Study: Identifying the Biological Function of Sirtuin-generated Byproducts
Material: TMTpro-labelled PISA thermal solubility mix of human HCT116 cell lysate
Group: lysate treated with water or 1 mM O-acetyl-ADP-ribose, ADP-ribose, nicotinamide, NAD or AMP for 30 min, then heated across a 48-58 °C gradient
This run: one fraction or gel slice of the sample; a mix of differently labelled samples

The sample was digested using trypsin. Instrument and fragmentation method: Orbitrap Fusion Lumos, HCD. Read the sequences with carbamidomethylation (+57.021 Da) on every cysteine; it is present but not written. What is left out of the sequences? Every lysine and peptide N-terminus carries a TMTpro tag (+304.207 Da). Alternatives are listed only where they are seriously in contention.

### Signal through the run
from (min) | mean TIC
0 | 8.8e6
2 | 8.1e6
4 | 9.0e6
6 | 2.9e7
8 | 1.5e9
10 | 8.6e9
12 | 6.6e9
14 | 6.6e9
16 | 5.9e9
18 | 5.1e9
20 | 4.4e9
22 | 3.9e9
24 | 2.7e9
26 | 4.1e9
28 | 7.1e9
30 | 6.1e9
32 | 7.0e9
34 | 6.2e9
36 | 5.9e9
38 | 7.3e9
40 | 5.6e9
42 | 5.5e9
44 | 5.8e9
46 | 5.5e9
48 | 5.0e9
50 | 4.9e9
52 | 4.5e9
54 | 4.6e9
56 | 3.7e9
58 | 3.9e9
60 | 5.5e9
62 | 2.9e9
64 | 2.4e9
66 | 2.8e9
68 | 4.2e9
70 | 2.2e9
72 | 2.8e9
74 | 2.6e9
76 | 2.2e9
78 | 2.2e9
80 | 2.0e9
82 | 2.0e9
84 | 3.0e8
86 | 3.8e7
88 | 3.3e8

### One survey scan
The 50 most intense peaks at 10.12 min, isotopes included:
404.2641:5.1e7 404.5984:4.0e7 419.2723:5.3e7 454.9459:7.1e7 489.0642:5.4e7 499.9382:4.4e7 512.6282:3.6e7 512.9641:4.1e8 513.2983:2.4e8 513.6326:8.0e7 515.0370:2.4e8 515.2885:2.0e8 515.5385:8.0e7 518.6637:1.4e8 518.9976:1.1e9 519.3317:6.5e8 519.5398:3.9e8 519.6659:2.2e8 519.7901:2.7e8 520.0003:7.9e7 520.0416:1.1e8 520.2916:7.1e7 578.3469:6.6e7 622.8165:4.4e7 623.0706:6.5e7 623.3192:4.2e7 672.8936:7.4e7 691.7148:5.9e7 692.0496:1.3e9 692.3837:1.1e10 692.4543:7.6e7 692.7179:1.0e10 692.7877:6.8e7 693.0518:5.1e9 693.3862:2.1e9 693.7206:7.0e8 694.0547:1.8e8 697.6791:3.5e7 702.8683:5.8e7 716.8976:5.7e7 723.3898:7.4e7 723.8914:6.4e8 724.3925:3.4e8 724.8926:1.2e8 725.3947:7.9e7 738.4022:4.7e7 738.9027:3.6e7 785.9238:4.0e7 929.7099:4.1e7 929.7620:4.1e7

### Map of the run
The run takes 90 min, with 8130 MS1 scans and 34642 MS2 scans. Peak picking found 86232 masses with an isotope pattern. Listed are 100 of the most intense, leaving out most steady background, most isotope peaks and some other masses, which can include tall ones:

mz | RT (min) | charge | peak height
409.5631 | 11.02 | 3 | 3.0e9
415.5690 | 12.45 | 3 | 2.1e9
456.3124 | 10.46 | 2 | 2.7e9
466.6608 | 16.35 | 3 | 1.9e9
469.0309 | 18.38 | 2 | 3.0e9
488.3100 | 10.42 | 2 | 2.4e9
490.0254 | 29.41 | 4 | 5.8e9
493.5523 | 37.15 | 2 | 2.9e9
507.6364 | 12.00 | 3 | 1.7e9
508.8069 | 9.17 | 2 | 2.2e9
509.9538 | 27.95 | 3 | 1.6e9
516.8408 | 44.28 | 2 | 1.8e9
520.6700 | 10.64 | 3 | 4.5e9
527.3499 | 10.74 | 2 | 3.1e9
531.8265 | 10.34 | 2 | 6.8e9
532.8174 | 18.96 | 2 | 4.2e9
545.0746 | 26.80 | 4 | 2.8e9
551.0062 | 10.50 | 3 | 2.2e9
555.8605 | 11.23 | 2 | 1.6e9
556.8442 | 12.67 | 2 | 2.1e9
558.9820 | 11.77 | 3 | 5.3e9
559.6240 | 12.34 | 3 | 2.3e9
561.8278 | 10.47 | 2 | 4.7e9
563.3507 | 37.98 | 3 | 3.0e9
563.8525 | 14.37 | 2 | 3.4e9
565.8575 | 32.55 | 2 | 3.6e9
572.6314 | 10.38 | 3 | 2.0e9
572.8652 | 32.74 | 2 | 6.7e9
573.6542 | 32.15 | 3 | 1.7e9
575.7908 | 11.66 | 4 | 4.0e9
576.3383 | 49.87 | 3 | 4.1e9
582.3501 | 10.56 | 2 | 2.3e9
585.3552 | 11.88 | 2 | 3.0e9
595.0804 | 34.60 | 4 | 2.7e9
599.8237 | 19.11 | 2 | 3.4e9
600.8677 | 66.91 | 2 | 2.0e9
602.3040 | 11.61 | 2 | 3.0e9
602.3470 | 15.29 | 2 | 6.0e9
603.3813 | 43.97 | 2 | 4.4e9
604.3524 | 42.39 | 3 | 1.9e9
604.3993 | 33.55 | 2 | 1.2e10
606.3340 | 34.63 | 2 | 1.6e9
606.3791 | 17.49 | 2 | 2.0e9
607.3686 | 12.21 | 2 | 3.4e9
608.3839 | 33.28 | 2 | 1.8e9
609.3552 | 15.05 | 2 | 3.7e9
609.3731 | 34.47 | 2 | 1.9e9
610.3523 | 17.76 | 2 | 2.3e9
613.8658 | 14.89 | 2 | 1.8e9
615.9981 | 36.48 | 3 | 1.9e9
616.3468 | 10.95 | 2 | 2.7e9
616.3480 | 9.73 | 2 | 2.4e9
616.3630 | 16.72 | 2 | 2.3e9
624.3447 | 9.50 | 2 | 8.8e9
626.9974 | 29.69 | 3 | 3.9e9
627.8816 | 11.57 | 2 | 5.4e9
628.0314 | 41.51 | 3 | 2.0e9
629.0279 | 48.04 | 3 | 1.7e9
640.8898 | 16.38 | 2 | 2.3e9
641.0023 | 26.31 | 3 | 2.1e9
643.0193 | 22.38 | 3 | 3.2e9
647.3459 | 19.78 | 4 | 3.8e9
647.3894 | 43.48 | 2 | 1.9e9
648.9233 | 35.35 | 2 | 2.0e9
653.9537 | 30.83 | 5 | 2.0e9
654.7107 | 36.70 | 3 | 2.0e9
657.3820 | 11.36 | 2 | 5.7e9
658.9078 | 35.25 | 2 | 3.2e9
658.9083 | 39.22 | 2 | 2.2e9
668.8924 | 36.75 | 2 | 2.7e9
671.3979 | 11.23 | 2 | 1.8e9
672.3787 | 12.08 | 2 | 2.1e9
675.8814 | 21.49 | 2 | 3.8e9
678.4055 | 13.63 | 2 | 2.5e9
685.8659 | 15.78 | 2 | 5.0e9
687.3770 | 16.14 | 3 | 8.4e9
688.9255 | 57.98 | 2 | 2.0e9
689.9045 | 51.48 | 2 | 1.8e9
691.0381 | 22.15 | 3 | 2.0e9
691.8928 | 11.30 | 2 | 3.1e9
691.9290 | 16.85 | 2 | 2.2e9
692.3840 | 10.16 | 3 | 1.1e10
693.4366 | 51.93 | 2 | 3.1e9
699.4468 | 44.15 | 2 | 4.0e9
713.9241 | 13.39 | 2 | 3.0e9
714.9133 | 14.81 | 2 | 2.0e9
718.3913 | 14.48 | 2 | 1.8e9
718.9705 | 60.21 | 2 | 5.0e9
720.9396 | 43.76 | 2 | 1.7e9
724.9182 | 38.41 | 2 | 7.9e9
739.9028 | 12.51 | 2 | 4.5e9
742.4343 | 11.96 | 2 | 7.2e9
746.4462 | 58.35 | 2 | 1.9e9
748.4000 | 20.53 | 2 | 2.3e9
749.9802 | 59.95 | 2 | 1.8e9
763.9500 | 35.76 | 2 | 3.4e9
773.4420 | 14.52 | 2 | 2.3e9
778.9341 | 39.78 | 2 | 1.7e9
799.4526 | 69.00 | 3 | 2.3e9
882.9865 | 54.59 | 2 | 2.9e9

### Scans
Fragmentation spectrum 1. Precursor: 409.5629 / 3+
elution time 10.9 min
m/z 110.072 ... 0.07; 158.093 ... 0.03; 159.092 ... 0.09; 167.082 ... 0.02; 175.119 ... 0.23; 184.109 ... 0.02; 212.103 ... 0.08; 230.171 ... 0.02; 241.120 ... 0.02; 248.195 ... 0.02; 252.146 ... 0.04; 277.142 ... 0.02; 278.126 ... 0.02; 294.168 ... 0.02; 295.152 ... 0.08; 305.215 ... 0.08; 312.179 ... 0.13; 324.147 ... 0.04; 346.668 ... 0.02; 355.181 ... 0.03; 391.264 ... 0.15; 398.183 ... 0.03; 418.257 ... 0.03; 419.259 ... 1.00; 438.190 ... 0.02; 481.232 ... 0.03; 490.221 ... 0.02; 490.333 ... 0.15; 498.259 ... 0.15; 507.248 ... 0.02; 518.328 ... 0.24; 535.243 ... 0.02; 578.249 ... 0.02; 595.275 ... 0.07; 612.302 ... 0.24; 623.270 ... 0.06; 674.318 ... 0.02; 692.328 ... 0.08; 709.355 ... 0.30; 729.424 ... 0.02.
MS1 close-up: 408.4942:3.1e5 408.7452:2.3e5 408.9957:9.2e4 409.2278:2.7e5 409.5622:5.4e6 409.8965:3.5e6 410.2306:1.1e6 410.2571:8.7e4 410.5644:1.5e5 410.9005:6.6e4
What it could be:
1. NVPNWHR | 0.99
From: GTP-binding nuclear protein Ran (RAN, P62826)
Explained peaks: 175.12 = y1; 312.18 = y2; 498.26 = y3; 612.30 = y4; 709.36 = y5; 355.18 = y5++; 419.26 = b1; 518.33 = b2; 729.42 = b4; 158.09 = y1-NH3; 294.17 = y2-H2O; 295.15 = y2-NH3; 481.23 = y3-NH3; 241.12 = y3-NH3++; 595.28 = y4-NH3; 692.33 = y5-NH3; 346.67 = y5-NH3++; 391.26 = a1; 490.33 = a2; 184.11 = int PN-CO; 212.10 = int PN; 324.15 = int WH; 398.18 = int PNW; 438.19 = int NWH; 535.24 = int PNWH; 110.07 = imm. H; 159.09 = imm. W; 305.22 = intact tag

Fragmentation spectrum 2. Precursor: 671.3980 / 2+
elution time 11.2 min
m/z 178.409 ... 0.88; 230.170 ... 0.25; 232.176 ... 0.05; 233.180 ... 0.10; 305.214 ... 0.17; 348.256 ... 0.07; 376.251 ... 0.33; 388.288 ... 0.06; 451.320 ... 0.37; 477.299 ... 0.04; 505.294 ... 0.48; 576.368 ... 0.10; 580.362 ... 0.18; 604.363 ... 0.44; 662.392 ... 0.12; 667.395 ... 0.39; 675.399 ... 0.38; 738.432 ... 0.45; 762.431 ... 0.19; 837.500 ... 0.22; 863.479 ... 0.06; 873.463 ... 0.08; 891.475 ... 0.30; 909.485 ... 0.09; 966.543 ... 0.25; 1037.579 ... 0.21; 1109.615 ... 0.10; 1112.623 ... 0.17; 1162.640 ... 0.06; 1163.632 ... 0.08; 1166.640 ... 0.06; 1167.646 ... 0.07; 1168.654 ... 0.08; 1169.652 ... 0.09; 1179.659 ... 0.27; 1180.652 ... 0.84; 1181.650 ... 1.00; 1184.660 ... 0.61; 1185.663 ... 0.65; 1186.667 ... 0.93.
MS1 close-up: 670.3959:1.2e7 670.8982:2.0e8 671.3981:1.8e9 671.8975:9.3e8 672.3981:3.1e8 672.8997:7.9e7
What it could be:
1. AEVASEK | 0.99
From: A-kinase anchor protein 12 (AKAP12, Q02952)
Explained peaks: 451.32 = y1; 580.36 = y2; 667.40 = y3; 738.43 = y4; 837.50 = y5; 966.54 = y6; 376.25 = b1; 505.29 = b2; 604.36 = b3; 675.40 = b4; 762.43 = b5; 891.48 = b6; 873.46 = b6-H2O; 348.26 = a1; 477.30 = a2; 576.37 = a3; 863.48 = a6; 662.39 = p-H2O++; 305.21 = intact tag

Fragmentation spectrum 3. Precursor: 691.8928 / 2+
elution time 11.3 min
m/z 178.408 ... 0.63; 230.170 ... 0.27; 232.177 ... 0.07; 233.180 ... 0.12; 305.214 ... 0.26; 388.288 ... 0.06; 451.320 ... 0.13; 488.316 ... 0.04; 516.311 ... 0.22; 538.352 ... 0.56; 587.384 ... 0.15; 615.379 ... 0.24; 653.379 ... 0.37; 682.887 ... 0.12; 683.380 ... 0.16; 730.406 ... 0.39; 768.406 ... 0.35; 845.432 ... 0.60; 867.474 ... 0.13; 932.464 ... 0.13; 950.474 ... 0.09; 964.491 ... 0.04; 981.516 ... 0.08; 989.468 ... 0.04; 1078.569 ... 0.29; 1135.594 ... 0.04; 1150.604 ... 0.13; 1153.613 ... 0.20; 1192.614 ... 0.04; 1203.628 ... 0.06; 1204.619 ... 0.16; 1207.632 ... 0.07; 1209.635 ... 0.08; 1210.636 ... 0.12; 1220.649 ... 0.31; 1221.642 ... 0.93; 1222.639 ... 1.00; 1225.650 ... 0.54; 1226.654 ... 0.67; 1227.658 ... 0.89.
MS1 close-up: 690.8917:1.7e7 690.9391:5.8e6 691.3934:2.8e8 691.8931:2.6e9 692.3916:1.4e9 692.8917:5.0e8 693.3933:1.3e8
What it could be:
1. PNVDDSK | 0.99
From: Peroxiredoxin-2 (PRDX2, P32119)
Explained peaks: 451.32 = y1; 538.35 = y2; 653.38 = y3; 768.41 = y4; 867.47 = y5; 981.52 = y6; 516.31 = b2; 615.38 = b3; 730.41 = b4; 845.43 = b5; 932.46 = b6; 964.49 = y6-NH3; 488.32 = a2; 587.38 = a3; 682.89 = p-H2O++; 683.38 = p-NH3++; 305.21 = intact tag

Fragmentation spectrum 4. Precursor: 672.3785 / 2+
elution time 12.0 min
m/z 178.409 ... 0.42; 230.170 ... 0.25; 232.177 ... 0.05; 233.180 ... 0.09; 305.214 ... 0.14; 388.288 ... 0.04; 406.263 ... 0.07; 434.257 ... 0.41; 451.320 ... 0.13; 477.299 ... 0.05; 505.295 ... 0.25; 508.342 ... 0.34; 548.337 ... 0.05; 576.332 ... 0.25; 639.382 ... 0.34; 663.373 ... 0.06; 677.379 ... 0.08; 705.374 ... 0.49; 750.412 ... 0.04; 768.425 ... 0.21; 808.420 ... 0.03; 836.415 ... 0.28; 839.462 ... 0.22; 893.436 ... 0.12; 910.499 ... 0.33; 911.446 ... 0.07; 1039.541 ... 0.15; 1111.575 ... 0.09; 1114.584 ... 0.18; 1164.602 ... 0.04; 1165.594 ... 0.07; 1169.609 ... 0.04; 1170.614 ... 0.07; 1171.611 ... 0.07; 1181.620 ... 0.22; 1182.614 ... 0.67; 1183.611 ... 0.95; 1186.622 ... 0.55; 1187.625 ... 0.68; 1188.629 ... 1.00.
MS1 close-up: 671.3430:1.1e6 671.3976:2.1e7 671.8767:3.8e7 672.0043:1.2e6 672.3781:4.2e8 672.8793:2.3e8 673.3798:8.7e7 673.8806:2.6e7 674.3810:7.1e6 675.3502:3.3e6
What it could be:
1. EAAEMGK | 0.99
From: Elongation factor 1-alpha 1 (EEF1A1, P68104) (or a close relative)
Explained peaks: 451.32 = y1; 508.34 = y2; 639.38 = y3; 768.43 = y4; 839.46 = y5; 910.50 = y6; 434.26 = b1; 505.30 = b2; 576.33 = b3; 705.37 = b4; 836.42 = b5; 893.44 = b6; 750.41 = y4-H2O; 406.26 = a1; 477.30 = a2; 548.34 = a3; 677.38 = a4; 808.42 = a5; 663.37 = p-H2O++; 305.21 = intact tag

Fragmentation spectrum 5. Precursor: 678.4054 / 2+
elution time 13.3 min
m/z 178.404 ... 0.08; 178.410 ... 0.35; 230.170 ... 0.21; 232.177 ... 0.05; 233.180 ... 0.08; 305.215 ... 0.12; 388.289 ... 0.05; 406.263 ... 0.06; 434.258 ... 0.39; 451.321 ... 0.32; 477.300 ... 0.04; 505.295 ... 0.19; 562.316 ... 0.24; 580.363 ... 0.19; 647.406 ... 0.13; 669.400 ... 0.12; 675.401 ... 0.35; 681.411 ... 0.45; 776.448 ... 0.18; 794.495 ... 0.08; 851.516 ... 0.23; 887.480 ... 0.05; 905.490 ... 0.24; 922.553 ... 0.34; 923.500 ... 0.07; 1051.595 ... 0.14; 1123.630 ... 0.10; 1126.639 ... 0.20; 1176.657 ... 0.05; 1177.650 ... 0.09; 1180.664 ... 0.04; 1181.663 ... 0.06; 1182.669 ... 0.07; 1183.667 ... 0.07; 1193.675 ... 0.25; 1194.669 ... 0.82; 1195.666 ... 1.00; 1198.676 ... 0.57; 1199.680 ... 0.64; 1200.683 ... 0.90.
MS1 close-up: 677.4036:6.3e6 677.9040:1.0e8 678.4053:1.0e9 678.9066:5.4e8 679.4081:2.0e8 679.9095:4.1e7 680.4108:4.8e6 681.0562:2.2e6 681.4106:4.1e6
What it could be:
1. EAGITEK | 0.99
From: Triosephosphate isomerase (TPI1, P60174)
Explained peaks: 451.32 = y1; 580.36 = y2; 681.41 = y3; 794.50 = y4; 851.52 = y5; 922.55 = y6; 434.26 = b1; 505.30 = b2; 562.32 = b3; 675.40 = b4; 776.45 = b5; 905.49 = b6; 887.48 = b6-H2O; 406.26 = a1; 477.30 = a2; 647.41 = a4; 669.40 = p-H2O++; 305.22 = intact tag

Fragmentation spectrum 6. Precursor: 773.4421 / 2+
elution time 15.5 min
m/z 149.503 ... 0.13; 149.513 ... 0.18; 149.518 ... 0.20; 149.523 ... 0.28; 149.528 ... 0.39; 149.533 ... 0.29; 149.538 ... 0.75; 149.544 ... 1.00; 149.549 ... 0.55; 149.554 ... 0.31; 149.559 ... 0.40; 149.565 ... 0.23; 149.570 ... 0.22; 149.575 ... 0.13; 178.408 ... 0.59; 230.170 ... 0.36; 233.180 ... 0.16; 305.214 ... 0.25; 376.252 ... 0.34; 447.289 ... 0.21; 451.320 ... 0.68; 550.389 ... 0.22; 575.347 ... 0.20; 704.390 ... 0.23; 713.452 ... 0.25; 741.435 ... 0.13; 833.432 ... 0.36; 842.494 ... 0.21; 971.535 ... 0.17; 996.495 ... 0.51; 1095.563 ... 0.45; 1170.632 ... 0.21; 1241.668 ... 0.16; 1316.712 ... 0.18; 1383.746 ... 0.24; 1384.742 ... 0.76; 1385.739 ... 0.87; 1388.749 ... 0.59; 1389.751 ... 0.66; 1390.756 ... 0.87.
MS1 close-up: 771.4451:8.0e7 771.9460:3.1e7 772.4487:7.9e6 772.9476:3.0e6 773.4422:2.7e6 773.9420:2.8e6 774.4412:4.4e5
What it could be:
1. AAQEEYVK | 0.99
From: Fructose-bisphosphate aldolase A (ALDOA, P04075)
Explained peaks: 451.32 = y1; 550.39 = y2; 713.45 = y3; 842.49 = y4; 971.54 = y5; 1170.63 = y7; 376.25 = b1; 447.29 = b2; 575.35 = b3; 704.39 = b4; 833.43 = b5; 996.50 = b6; 1095.56 = b7; 305.21 = intact tag

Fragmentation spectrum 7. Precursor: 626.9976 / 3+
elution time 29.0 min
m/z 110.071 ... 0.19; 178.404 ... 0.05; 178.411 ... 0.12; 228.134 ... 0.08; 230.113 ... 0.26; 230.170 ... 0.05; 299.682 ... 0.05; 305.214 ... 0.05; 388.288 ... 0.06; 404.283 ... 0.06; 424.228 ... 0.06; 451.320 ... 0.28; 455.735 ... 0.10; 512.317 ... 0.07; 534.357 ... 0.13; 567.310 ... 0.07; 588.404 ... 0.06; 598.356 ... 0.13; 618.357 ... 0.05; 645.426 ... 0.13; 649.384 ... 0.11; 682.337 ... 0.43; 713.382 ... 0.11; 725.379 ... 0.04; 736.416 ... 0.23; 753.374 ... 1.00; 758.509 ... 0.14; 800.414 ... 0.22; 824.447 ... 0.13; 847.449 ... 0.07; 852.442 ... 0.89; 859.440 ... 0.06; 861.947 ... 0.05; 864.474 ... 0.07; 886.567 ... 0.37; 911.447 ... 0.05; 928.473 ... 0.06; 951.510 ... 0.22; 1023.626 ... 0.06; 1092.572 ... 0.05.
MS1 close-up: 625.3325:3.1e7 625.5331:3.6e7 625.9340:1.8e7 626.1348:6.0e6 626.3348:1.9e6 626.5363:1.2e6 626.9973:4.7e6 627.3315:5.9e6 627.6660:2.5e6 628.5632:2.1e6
What it could be:
1. FDDAVVQSDM(ox)K | 0.99
From: Heat shock cognate 71 kDa protein (HSPA8, P11142)
Explained peaks: 451.32 = y1; 598.36 = y2; 299.68 = y2++; 713.38 = y3; 800.41 = y4; 928.47 = y5; 567.31 = b2; 682.34 = b3; 753.37 = b4; 852.44 = b5; 951.51 = b6; 534.36 = y2-CH4SO; 649.38 = y3-CH4SO; 736.42 = y4-CH4SO; 864.47 = y5-CH4SO; 911.45 = y5-NH3; 455.74 = y5-H2O++; 725.38 = a4; 824.45 = a5; 228.13 = int VQ; 305.21 = intact tag

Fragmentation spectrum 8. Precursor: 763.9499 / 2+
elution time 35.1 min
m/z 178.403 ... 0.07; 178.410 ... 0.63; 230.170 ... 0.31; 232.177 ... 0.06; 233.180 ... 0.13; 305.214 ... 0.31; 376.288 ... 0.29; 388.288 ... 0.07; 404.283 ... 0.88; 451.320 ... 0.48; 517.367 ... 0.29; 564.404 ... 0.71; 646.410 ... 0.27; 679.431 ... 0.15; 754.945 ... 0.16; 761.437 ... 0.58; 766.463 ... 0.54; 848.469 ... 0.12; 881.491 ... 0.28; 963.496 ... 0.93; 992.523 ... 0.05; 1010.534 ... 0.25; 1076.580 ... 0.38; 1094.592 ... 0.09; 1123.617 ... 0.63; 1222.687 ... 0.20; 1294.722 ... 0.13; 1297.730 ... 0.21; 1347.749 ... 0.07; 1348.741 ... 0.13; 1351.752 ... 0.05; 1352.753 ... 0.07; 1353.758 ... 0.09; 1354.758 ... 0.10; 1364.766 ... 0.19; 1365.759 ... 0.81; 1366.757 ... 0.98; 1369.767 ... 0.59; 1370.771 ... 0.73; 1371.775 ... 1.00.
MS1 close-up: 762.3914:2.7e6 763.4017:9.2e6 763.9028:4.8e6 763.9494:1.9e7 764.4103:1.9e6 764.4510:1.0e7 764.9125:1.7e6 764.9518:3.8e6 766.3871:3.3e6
What it could be:
1. VLEDSDLK | 0.99
From: Endoplasmic reticulum chaperone BiP (HSPA5, P11021)
Explained peaks: 451.32 = y1; 564.40 = y2; 679.43 = y3; 766.46 = y4; 881.49 = y5; 1010.53 = y6; 1123.62 = y7; 404.28 = b1; 517.37 = b2; 646.41 = b3; 761.44 = b4; 848.47 = b5; 963.50 = b6; 1076.58 = b7; 992.52 = y6-H2O; 376.29 = a1; 754.95 = p-H2O++; 305.21 = intact tag

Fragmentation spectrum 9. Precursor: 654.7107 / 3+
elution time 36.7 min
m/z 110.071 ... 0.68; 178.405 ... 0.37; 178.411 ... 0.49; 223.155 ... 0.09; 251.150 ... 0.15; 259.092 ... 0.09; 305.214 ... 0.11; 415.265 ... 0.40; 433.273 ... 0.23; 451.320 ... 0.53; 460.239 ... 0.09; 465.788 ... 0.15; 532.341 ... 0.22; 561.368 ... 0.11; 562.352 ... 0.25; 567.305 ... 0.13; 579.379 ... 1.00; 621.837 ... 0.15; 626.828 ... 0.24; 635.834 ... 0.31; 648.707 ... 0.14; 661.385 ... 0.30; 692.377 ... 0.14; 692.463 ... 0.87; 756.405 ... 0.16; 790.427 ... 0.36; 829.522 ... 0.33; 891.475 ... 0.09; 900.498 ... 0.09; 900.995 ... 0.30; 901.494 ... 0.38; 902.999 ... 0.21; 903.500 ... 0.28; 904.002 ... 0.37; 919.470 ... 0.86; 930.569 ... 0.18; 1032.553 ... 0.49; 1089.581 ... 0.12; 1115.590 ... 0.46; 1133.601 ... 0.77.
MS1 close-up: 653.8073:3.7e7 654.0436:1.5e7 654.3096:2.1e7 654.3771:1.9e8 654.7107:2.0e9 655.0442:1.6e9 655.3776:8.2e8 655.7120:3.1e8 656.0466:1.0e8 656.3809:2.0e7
What it could be:
1. QVEEELTHLQK | 0.99
From: Isoform 2 of Tropomyosin alpha-4 chain (TPM4, P67936-2)
Explained peaks: 451.32 = y1; 579.38 = y2; 692.46 = y3; 829.52 = y4; 415.27 = y4++; 930.57 = y5; 465.79 = y5++; 433.27 = b1; 532.34 = b2; 661.39 = b3; 790.43 = b4; 919.47 = b5; 1032.55 = b6; 1133.60 = b7; 635.83 = b8++; 692.38 = b9++; 756.41 = b10++; 561.37 = y2-H2O; 562.35 = y2-NH3; 1115.59 = b7-H2O; 626.83 = b8-H2O++; 891.48 = a5; 648.71 = p-H2O+++; 223.16 = int HL-CO; 251.15 = int HL; 259.09 = int EE; 110.07 = imm. H; 305.21 = intact tag

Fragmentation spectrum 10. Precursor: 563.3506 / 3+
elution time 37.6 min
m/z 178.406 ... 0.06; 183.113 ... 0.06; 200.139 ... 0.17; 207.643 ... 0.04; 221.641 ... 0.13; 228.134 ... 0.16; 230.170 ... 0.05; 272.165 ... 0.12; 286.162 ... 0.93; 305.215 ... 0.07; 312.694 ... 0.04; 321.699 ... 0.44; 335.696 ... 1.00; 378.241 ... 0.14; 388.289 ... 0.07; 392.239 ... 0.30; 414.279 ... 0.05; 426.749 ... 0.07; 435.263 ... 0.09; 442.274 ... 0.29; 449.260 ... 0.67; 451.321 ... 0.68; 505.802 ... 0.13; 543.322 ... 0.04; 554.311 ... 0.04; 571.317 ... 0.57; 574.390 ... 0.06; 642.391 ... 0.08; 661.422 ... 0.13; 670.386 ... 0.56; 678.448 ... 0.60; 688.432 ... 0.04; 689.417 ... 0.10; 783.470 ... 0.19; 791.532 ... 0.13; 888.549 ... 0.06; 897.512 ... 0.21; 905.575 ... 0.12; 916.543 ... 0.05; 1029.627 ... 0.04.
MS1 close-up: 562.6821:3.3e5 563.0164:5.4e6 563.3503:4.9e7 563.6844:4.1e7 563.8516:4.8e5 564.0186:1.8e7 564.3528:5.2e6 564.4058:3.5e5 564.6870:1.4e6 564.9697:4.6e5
What it could be:
1. HEVININLK | 0.99
From: Glutathione S-transferase omega-1 (GSTO1, P78417)
Explained peaks: 451.32 = y1; 678.45 = y3; 791.53 = y4; 905.58 = y5; 442.27 = b1; 221.64 = b1++; 571.32 = b2; 286.16 = b2++; 670.39 = b3; 335.70 = b3++; 783.47 = b4; 392.24 = b4++; 897.51 = b5; 449.26 = b5++; 505.80 = b6++; 661.42 = y3-NH3; 888.55 = y5-NH3; 554.31 = b7-NH3++; 414.28 = a1; 543.32 = a2; 642.39 = a3; 200.14 = int IN-CO; 228.13 = int IN; 305.22 = intact tag

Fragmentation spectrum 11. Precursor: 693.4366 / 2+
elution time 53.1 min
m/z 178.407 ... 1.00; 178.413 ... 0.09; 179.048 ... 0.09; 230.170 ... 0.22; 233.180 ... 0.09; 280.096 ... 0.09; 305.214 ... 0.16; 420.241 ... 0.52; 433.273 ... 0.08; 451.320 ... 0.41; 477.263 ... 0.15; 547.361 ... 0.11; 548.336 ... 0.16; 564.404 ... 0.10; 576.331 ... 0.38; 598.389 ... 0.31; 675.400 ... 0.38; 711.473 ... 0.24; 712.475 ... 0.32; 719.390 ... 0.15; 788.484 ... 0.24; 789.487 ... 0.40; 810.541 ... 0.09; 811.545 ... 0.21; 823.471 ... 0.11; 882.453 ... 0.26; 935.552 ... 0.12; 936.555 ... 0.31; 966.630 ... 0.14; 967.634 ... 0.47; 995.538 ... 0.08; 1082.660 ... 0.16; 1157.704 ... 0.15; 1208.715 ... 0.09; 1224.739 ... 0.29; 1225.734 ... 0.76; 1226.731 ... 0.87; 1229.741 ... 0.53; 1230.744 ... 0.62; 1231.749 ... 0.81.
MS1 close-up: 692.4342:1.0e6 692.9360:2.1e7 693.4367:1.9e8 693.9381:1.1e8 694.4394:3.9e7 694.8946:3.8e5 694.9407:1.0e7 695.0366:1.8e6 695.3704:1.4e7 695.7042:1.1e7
What it could be:
1. DGVVLFK | 0.99
From: Protein disulfide-isomerase (P4HB, P07237)
Explained peaks: 451.32 = y1; 598.39 = y2; 711.47 = y3; 810.54 = y4; 966.63 = y6; 420.24 = b1; 477.26 = b2; 576.33 = b3; 675.40 = b4; 788.48 = b5; 935.55 = b6; 548.34 = a3; 305.21 = intact tag

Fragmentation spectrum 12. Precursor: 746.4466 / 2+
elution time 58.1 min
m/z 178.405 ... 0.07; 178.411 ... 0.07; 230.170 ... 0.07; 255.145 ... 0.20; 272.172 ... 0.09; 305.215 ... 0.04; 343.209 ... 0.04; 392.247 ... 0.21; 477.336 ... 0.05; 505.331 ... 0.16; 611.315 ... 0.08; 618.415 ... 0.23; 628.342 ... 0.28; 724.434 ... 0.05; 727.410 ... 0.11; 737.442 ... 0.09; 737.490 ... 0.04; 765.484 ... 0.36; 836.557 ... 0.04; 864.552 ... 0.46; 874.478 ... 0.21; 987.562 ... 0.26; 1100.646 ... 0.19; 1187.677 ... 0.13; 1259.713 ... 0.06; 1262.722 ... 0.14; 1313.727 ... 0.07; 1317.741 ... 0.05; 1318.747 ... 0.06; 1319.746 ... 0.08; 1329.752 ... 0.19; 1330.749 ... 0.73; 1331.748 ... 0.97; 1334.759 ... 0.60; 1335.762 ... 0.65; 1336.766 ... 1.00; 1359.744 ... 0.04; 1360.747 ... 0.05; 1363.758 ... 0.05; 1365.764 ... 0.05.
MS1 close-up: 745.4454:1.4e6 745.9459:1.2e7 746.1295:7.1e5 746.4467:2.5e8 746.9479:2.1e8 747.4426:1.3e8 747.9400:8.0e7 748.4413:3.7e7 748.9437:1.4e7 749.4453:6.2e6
What it could be:
1. SILFVPTSAPR | 0.99
From: Endoplasmin (HSP90B1, P14625)
Explained peaks: 272.17 = y2; 343.21 = y3; 628.34 = y6; 727.41 = y7; 874.48 = y8; 987.56 = y9; 1100.65 = y10; 392.25 = b1; 505.33 = b2; 618.42 = b3; 765.48 = b4; 864.55 = b5; 255.15 = y2-NH3; 611.32 = y6-NH3; 477.34 = a2; 737.49 = a4; 836.56 = a5; 737.44 = p-H2O++; 305.22 = intact tag

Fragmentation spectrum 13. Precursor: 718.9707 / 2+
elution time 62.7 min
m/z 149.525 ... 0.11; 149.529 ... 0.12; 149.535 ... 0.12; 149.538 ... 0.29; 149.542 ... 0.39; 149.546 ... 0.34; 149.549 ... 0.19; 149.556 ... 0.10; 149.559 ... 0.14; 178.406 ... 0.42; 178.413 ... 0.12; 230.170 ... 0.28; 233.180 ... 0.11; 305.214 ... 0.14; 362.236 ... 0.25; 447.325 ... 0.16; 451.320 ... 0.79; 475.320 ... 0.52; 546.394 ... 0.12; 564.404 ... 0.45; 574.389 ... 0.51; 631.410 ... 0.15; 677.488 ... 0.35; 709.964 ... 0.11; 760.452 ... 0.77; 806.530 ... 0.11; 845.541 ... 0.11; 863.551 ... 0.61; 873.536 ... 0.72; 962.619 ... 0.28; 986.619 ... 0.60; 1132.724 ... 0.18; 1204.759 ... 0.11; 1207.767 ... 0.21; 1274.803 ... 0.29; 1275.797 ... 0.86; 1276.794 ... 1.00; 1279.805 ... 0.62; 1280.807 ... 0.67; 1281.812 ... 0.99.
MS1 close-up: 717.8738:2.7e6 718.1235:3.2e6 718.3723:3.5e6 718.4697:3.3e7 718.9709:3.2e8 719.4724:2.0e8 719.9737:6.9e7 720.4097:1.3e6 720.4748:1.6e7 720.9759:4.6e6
What it could be:
1. GLVGEIIK | 0.99
From: Nucleoside diphosphate kinase A (NME1, P15531) (or a close relative)
Explained peaks: 451.32 = y1; 564.40 = y2; 677.49 = y3; 806.53 = y4; 863.55 = y5; 962.62 = y6; 362.24 = b1; 475.32 = b2; 574.39 = b3; 631.41 = b4; 760.45 = b5; 873.54 = b6; 986.62 = b7; 845.54 = y5-H2O; 447.33 = a2; 546.39 = a3; 709.96 = p-H2O++; 305.21 = intact tag

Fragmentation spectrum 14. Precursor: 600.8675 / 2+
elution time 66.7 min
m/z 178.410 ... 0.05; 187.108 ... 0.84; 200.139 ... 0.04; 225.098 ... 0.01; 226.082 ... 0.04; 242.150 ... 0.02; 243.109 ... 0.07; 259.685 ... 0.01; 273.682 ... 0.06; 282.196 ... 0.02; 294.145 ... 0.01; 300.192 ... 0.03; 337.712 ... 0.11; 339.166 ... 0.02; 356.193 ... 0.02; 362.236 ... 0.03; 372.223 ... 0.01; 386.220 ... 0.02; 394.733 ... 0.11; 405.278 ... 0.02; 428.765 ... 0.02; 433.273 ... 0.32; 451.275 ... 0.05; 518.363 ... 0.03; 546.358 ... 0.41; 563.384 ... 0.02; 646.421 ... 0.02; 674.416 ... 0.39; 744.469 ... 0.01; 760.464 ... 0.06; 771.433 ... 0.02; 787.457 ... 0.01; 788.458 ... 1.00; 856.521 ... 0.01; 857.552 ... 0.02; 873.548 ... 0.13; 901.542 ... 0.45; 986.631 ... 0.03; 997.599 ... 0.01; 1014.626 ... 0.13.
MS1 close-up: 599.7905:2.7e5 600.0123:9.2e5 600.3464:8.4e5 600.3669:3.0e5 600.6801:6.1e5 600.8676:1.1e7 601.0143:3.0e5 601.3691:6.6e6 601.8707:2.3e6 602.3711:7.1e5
What it could be:
1. GALQNIIPA | 0.99
From: Glyceraldehyde-3-phosphate dehydrogenase (GAPDH, P04406)
Explained peaks: 187.11 = y2; 300.19 = y3; 362.24 = b1; 433.27 = b2; 546.36 = b3; 674.42 = b4; 788.46 = b5; 901.54 = b6; 1014.63 = b7; 771.43 = b5-NH3; 997.60 = b7-NH3; 405.28 = a2; 518.36 = a3; 646.42 = a4; 760.46 = a5; 873.55 = a6; 986.63 = a7; 242.15 = int LQ; 243.11 = int QN; 356.19 = int LQN

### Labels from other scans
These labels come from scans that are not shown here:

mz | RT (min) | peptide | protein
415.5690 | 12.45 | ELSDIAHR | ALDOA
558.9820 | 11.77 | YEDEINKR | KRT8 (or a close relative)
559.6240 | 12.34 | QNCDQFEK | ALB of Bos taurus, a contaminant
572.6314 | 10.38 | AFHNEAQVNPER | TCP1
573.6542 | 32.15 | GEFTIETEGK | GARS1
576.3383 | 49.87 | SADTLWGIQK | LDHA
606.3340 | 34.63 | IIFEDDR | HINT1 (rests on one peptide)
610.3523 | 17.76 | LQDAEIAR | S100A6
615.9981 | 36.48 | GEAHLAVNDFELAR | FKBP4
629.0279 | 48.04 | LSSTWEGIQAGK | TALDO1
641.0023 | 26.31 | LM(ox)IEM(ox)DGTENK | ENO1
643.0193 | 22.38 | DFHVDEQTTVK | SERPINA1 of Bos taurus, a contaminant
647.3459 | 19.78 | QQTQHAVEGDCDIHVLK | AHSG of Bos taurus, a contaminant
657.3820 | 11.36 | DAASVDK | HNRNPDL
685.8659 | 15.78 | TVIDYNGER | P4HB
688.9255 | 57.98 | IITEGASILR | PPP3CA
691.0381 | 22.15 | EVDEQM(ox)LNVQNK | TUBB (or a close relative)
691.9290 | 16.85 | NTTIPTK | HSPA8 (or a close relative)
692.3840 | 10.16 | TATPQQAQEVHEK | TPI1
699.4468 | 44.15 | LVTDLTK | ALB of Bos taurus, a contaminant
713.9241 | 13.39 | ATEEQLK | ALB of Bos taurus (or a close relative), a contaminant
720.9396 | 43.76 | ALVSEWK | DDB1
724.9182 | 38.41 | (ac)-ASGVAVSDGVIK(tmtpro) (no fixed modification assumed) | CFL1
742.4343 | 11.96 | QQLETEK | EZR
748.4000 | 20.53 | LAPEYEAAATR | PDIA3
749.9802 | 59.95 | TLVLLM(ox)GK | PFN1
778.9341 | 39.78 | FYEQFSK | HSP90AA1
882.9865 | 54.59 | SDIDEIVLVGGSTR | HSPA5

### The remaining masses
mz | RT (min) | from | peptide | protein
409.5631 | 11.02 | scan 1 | NVPNWHR | RAN
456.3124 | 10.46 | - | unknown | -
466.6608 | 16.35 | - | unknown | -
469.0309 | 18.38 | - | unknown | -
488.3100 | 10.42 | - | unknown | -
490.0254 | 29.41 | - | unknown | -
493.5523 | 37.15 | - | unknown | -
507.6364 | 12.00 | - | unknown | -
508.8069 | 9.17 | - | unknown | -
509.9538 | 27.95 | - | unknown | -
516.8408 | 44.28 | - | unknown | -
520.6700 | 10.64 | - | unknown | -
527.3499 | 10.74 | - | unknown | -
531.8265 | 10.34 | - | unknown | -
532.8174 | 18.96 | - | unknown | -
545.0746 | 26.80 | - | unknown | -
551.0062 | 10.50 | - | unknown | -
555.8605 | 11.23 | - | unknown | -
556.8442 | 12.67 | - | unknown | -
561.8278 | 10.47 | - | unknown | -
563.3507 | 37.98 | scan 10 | HEVININLK | GSTO1
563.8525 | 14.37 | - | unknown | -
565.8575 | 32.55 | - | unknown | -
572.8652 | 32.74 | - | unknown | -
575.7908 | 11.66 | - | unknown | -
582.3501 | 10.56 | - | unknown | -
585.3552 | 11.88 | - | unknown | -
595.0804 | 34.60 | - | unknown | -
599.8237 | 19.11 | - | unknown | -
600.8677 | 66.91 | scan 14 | GALQNIIPA | GAPDH
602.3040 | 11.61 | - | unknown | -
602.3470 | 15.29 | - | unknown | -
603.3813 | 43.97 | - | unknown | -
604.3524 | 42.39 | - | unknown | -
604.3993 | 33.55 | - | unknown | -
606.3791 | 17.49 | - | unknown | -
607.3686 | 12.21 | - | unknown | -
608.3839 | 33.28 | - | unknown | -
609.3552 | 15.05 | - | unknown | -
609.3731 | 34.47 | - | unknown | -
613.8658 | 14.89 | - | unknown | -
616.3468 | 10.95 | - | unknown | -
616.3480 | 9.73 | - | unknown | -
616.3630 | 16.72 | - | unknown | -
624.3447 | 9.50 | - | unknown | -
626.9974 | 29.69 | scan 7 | FDDAVVQSDM(ox)K | HSPA8
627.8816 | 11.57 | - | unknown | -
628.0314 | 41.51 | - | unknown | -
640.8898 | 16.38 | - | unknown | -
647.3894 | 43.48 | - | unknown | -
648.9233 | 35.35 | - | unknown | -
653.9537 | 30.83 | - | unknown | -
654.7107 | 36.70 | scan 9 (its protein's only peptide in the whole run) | QVEEELTHLQK | TPM4 (rests on one peptide)
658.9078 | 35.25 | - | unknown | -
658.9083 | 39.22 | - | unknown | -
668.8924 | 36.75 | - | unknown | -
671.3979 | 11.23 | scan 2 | AEVASEK | AKAP12
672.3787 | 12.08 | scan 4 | EAAEMGK | EEF1A1 (or a close relative)
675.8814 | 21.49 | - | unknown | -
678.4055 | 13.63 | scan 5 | EAGITEK | TPI1
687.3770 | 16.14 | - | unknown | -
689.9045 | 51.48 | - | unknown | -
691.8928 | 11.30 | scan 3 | PNVDDSK | PRDX2
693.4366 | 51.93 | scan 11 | DGVVLFK | P4HB
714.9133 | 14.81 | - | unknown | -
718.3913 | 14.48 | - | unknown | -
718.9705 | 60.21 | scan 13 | GLVGEIIK | NME1 (or a close relative)
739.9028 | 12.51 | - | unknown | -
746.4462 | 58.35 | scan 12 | SILFVPTSAPR | HSP90B1
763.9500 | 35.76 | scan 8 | VLEDSDLK | HSPA5
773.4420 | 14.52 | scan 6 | AAQEEYVK | ALDOA
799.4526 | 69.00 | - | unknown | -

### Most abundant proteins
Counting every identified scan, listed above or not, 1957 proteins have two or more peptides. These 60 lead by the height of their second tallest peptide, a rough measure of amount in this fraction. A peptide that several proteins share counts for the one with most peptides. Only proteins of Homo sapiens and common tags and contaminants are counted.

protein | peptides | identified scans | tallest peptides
Protein disulfide-isomerase (P4HB, P07237) | 15 | 38 | 5.0e9 3.1e9 5.2e8
Albumin (ALB, P02769, Bos taurus), a common contaminant | 36 | 89 | 4.0e9 3.0e9 2.3e9
GTP-binding nuclear protein Ran (RAN, P62826) | 12 | 18 | 3.2e9 3.0e9 9.7e8
Endoplasmic reticulum chaperone BiP (HSPA5, P11021) | 19 | 69 | 3.4e9 2.9e9 7.4e8
Triosephosphate isomerase (TPI1, P60174) | 11 | 32 | 1.1e10 2.5e9 2.0e8
Fructose-bisphosphate aldolase A (ALDOA, P04075) | 27 | 39 | 3.9e9 2.3e9 2.1e9
Heat shock cognate 71 kDa protein (HSPA8, P11142) | 32 | 65 | 3.9e9 2.2e9 1.1e9
Endoplasmin (HSP90B1, P14625) | 21 | 28 | 3.0e9 1.9e9 7.6e8
Ezrin (EZR, P15311) | 16 | 51 | 7.2e9 1.5e9 1.1e8
A-kinase anchor protein 12 (AKAP12, Q02952) | 29 | 37 | 1.8e9 1.5e9 8.4e8
Heat shock protein HSP 90-alpha (HSP90AA1, P07900) | 14 | 20 | 1.7e9 1.5e9 2.8e8
L-lactate dehydrogenase A chain (LDHA, P00338) | 14 | 40 | 4.1e9 1.4e9 1.0e8
Peptidyl-prolyl cis-trans isomerase FKBP4 (FKBP4, Q02790) | 9 | 14 | 1.9e9 1.3e9 5.6e8
Keratin, type I cytoskeletal 18 (KRT18, P05783) | 19 | 42 | 1.4e9 1.2e9 8.7e8
Heat shock protein HSP 90-beta (HSP90AB1, P08238) | 42 | 71 | 1.4e9 1.1e9 9.5e8
Alpha-enolase (ENO1, P06733) | 21 | 48 | 2.1e9 1.1e9 7.8e8
Tubulin alpha-1B chain (TUBA1B, P68363) (or a close relative) | 21 | 30 | 1.1e9 1.1e9 1.3e8
Keratin, type I cytoskeletal 19 (KRT19, P08727) | 15 | 29 | 1.5e9 9.8e8 4.1e8
Nuclear autoantigenic sperm protein (NASP, P49321) | 12 | 22 | 1.6e9 9.8e8 3.5e8
DNA damage-binding protein 1 (DDB1, Q16531) | 19 | 27 | 1.7e9 8.5e8 2.7e7
Alpha-2-HS-glycoprotein (AHSG, P12763, Bos taurus), a common contaminant | 17 | 37 | 3.8e9 8.4e8 1.3e8
Annexin A3 (ANXA3, P12429) | 8 | 12 | 9.5e8 8.3e8 1.2e8
Transforming protein RhoA (RHOA, P61586) | 8 | 11 | 9.3e8 8.0e8 9.3e7
Glycine--tRNA ligase (GARS1, P41250) | 22 | 29 | 1.7e9 6.9e8 2.6e8
Phosphoglycerate kinase 1 (PGK1, P00558) | 7 | 10 | 9.1e8 6.8e8 1.3e8
Pyruvate kinase PKM (PKM, P14618) | 32 | 84 | 1.5e9 6.7e8 5.9e8
Glyceraldehyde-3-phosphate dehydrogenase (GAPDH, P04406) | 27 | 45 | 2.0e9 6.6e8 2.3e8
Calmodulin-1 (CALM1, P0DP23) | 3 | 8 | 8.5e8 6.5e8 1.7e7
Vinculin (VCL, P18206) | 27 | 38 | 1.2e9 6.2e8 2.9e8
Microtubule-associated protein 4 (MAP4, P27816) | 18 | 30 | 9.1e8 6.1e8 1.9e8
Keratin, type II cytoskeletal 8 (KRT8, P05787) | 17 | 32 | 5.3e9 6.0e8 9.3e7
Actin, cytoplasmic 2 (ACTG1, P63261) | 21 | 55 | 1.5e9 5.8e8 2.9e8
Elongation factor 1-beta (EEF1B2, P24534) | 7 | 22 | 5.7e8 5.6e8 6.5e6
Actin-related protein 3 (ACTR3, P61158) | 8 | 14 | 6.5e8 5.3e8 1.1e8
Large ribosomal subunit protein uL30 (RPL7, P18124) | 4 | 5 | 6.2e8 5.1e8 1.8e8
Stress-70 protein, mitochondrial (HSPA9, P38646) | 18 | 26 | 5.4e8 5.0e8 1.2e8
Translationally-controlled tumor protein (TPT1, P13693) | 4 | 16 | 6.0e8 4.8e8 3.3e7
Protein S100-A6 (S100A6, P06703) | 2 | 2 | 2.3e9 4.5e8
T-complex protein 1 subunit alpha (TCP1, P17987) | 19 | 24 | 2.0e9 4.2e8 2.0e8
Activator of 90 kDa heat shock protein ATPase homolog 1 (AHSA1, O95433) | 10 | 12 | 8.2e8 4.1e8 5.2e7
Calpain-1 catalytic subunit (CAPN1, P07384) | 7 | 12 | 9.4e8 3.7e8 3.5e8
Annexin A5 (ANXA5, P08758) | 4 | 6 | 1.3e9 3.7e8 3.3e7
Myosin-9 (MYH9, P35579) | 25 | 35 | 4.6e8 3.6e8 1.5e8
60 kDa heat shock protein, mitochondrial (HSPD1, P10809) | 16 | 33 | 3.8e8 3.5e8 1.0e8
Alpha-actinin-4 (ACTN4, O43707) | 14 | 22 | 3.9e8 3.5e8 1.6e8
Clathrin heavy chain 1 (CLTC, Q00610) | 23 | 29 | 3.9e8 3.4e8 8.8e7
Heat shock 70 kDa protein 4 (HSPA4, P34932) | 14 | 22 | 4.2e8 3.3e8 1.4e8
Alpha-1-antiproteinase (SERPINA1, P34955, Bos taurus), a common contaminant | 5 | 18 | 3.2e9 3.3e8 3.8e7
Stress-induced-phosphoprotein 1 (STIP1, P31948) | 14 | 29 | 1.2e9 3.2e8 2.0e8
Peroxiredoxin-2 (PRDX2, P32119) | 2 | 3 | 3.1e9 3.2e8
T-complex protein 1 subunit gamma (CCT3, P49368) | 12 | 18 | 4.1e8 3.1e8 2.6e8
Calnexin (CANX, P27824) | 10 | 13 | 4.3e8 3.1e8 2.3e7
Nucleolin (NCL, P19338) | 9 | 12 | 8.0e8 3.1e8 1.6e8
Retinaldehyde dehydrogenase 3 (ALDH1A3, P47895) | 9 | 15 | 3.0e8 3.0e8 1.4e8
Heterogeneous nuclear ribonucleoprotein K (HNRNPK, P61978) | 7 | 10 | 7.6e8 3.0e8 3.1e6
Small ribosomal subunit protein eS1 (RPS3A, P61247) | 5 | 6 | 3.3e8 3.0e8 2.1e7
Alpha-actinin-1 (ACTN1, P12814) | 8 | 12 | 2.9e8 2.8e8 8.7e7
14-3-3 protein epsilon (YWHAE, P62258) | 10 | 24 | 5.9e8 2.6e8 6.3e7
Heat shock 70 kDa protein 1A (HSPA1A, P0DMV8) | 8 | 14 | 3.1e8 2.4e8 6.0e7
Tubulin beta-4B chain (TUBB4B, P68371) (or a close relative) | 4 | 9 | 2.7e8 2.4e8 4.6e6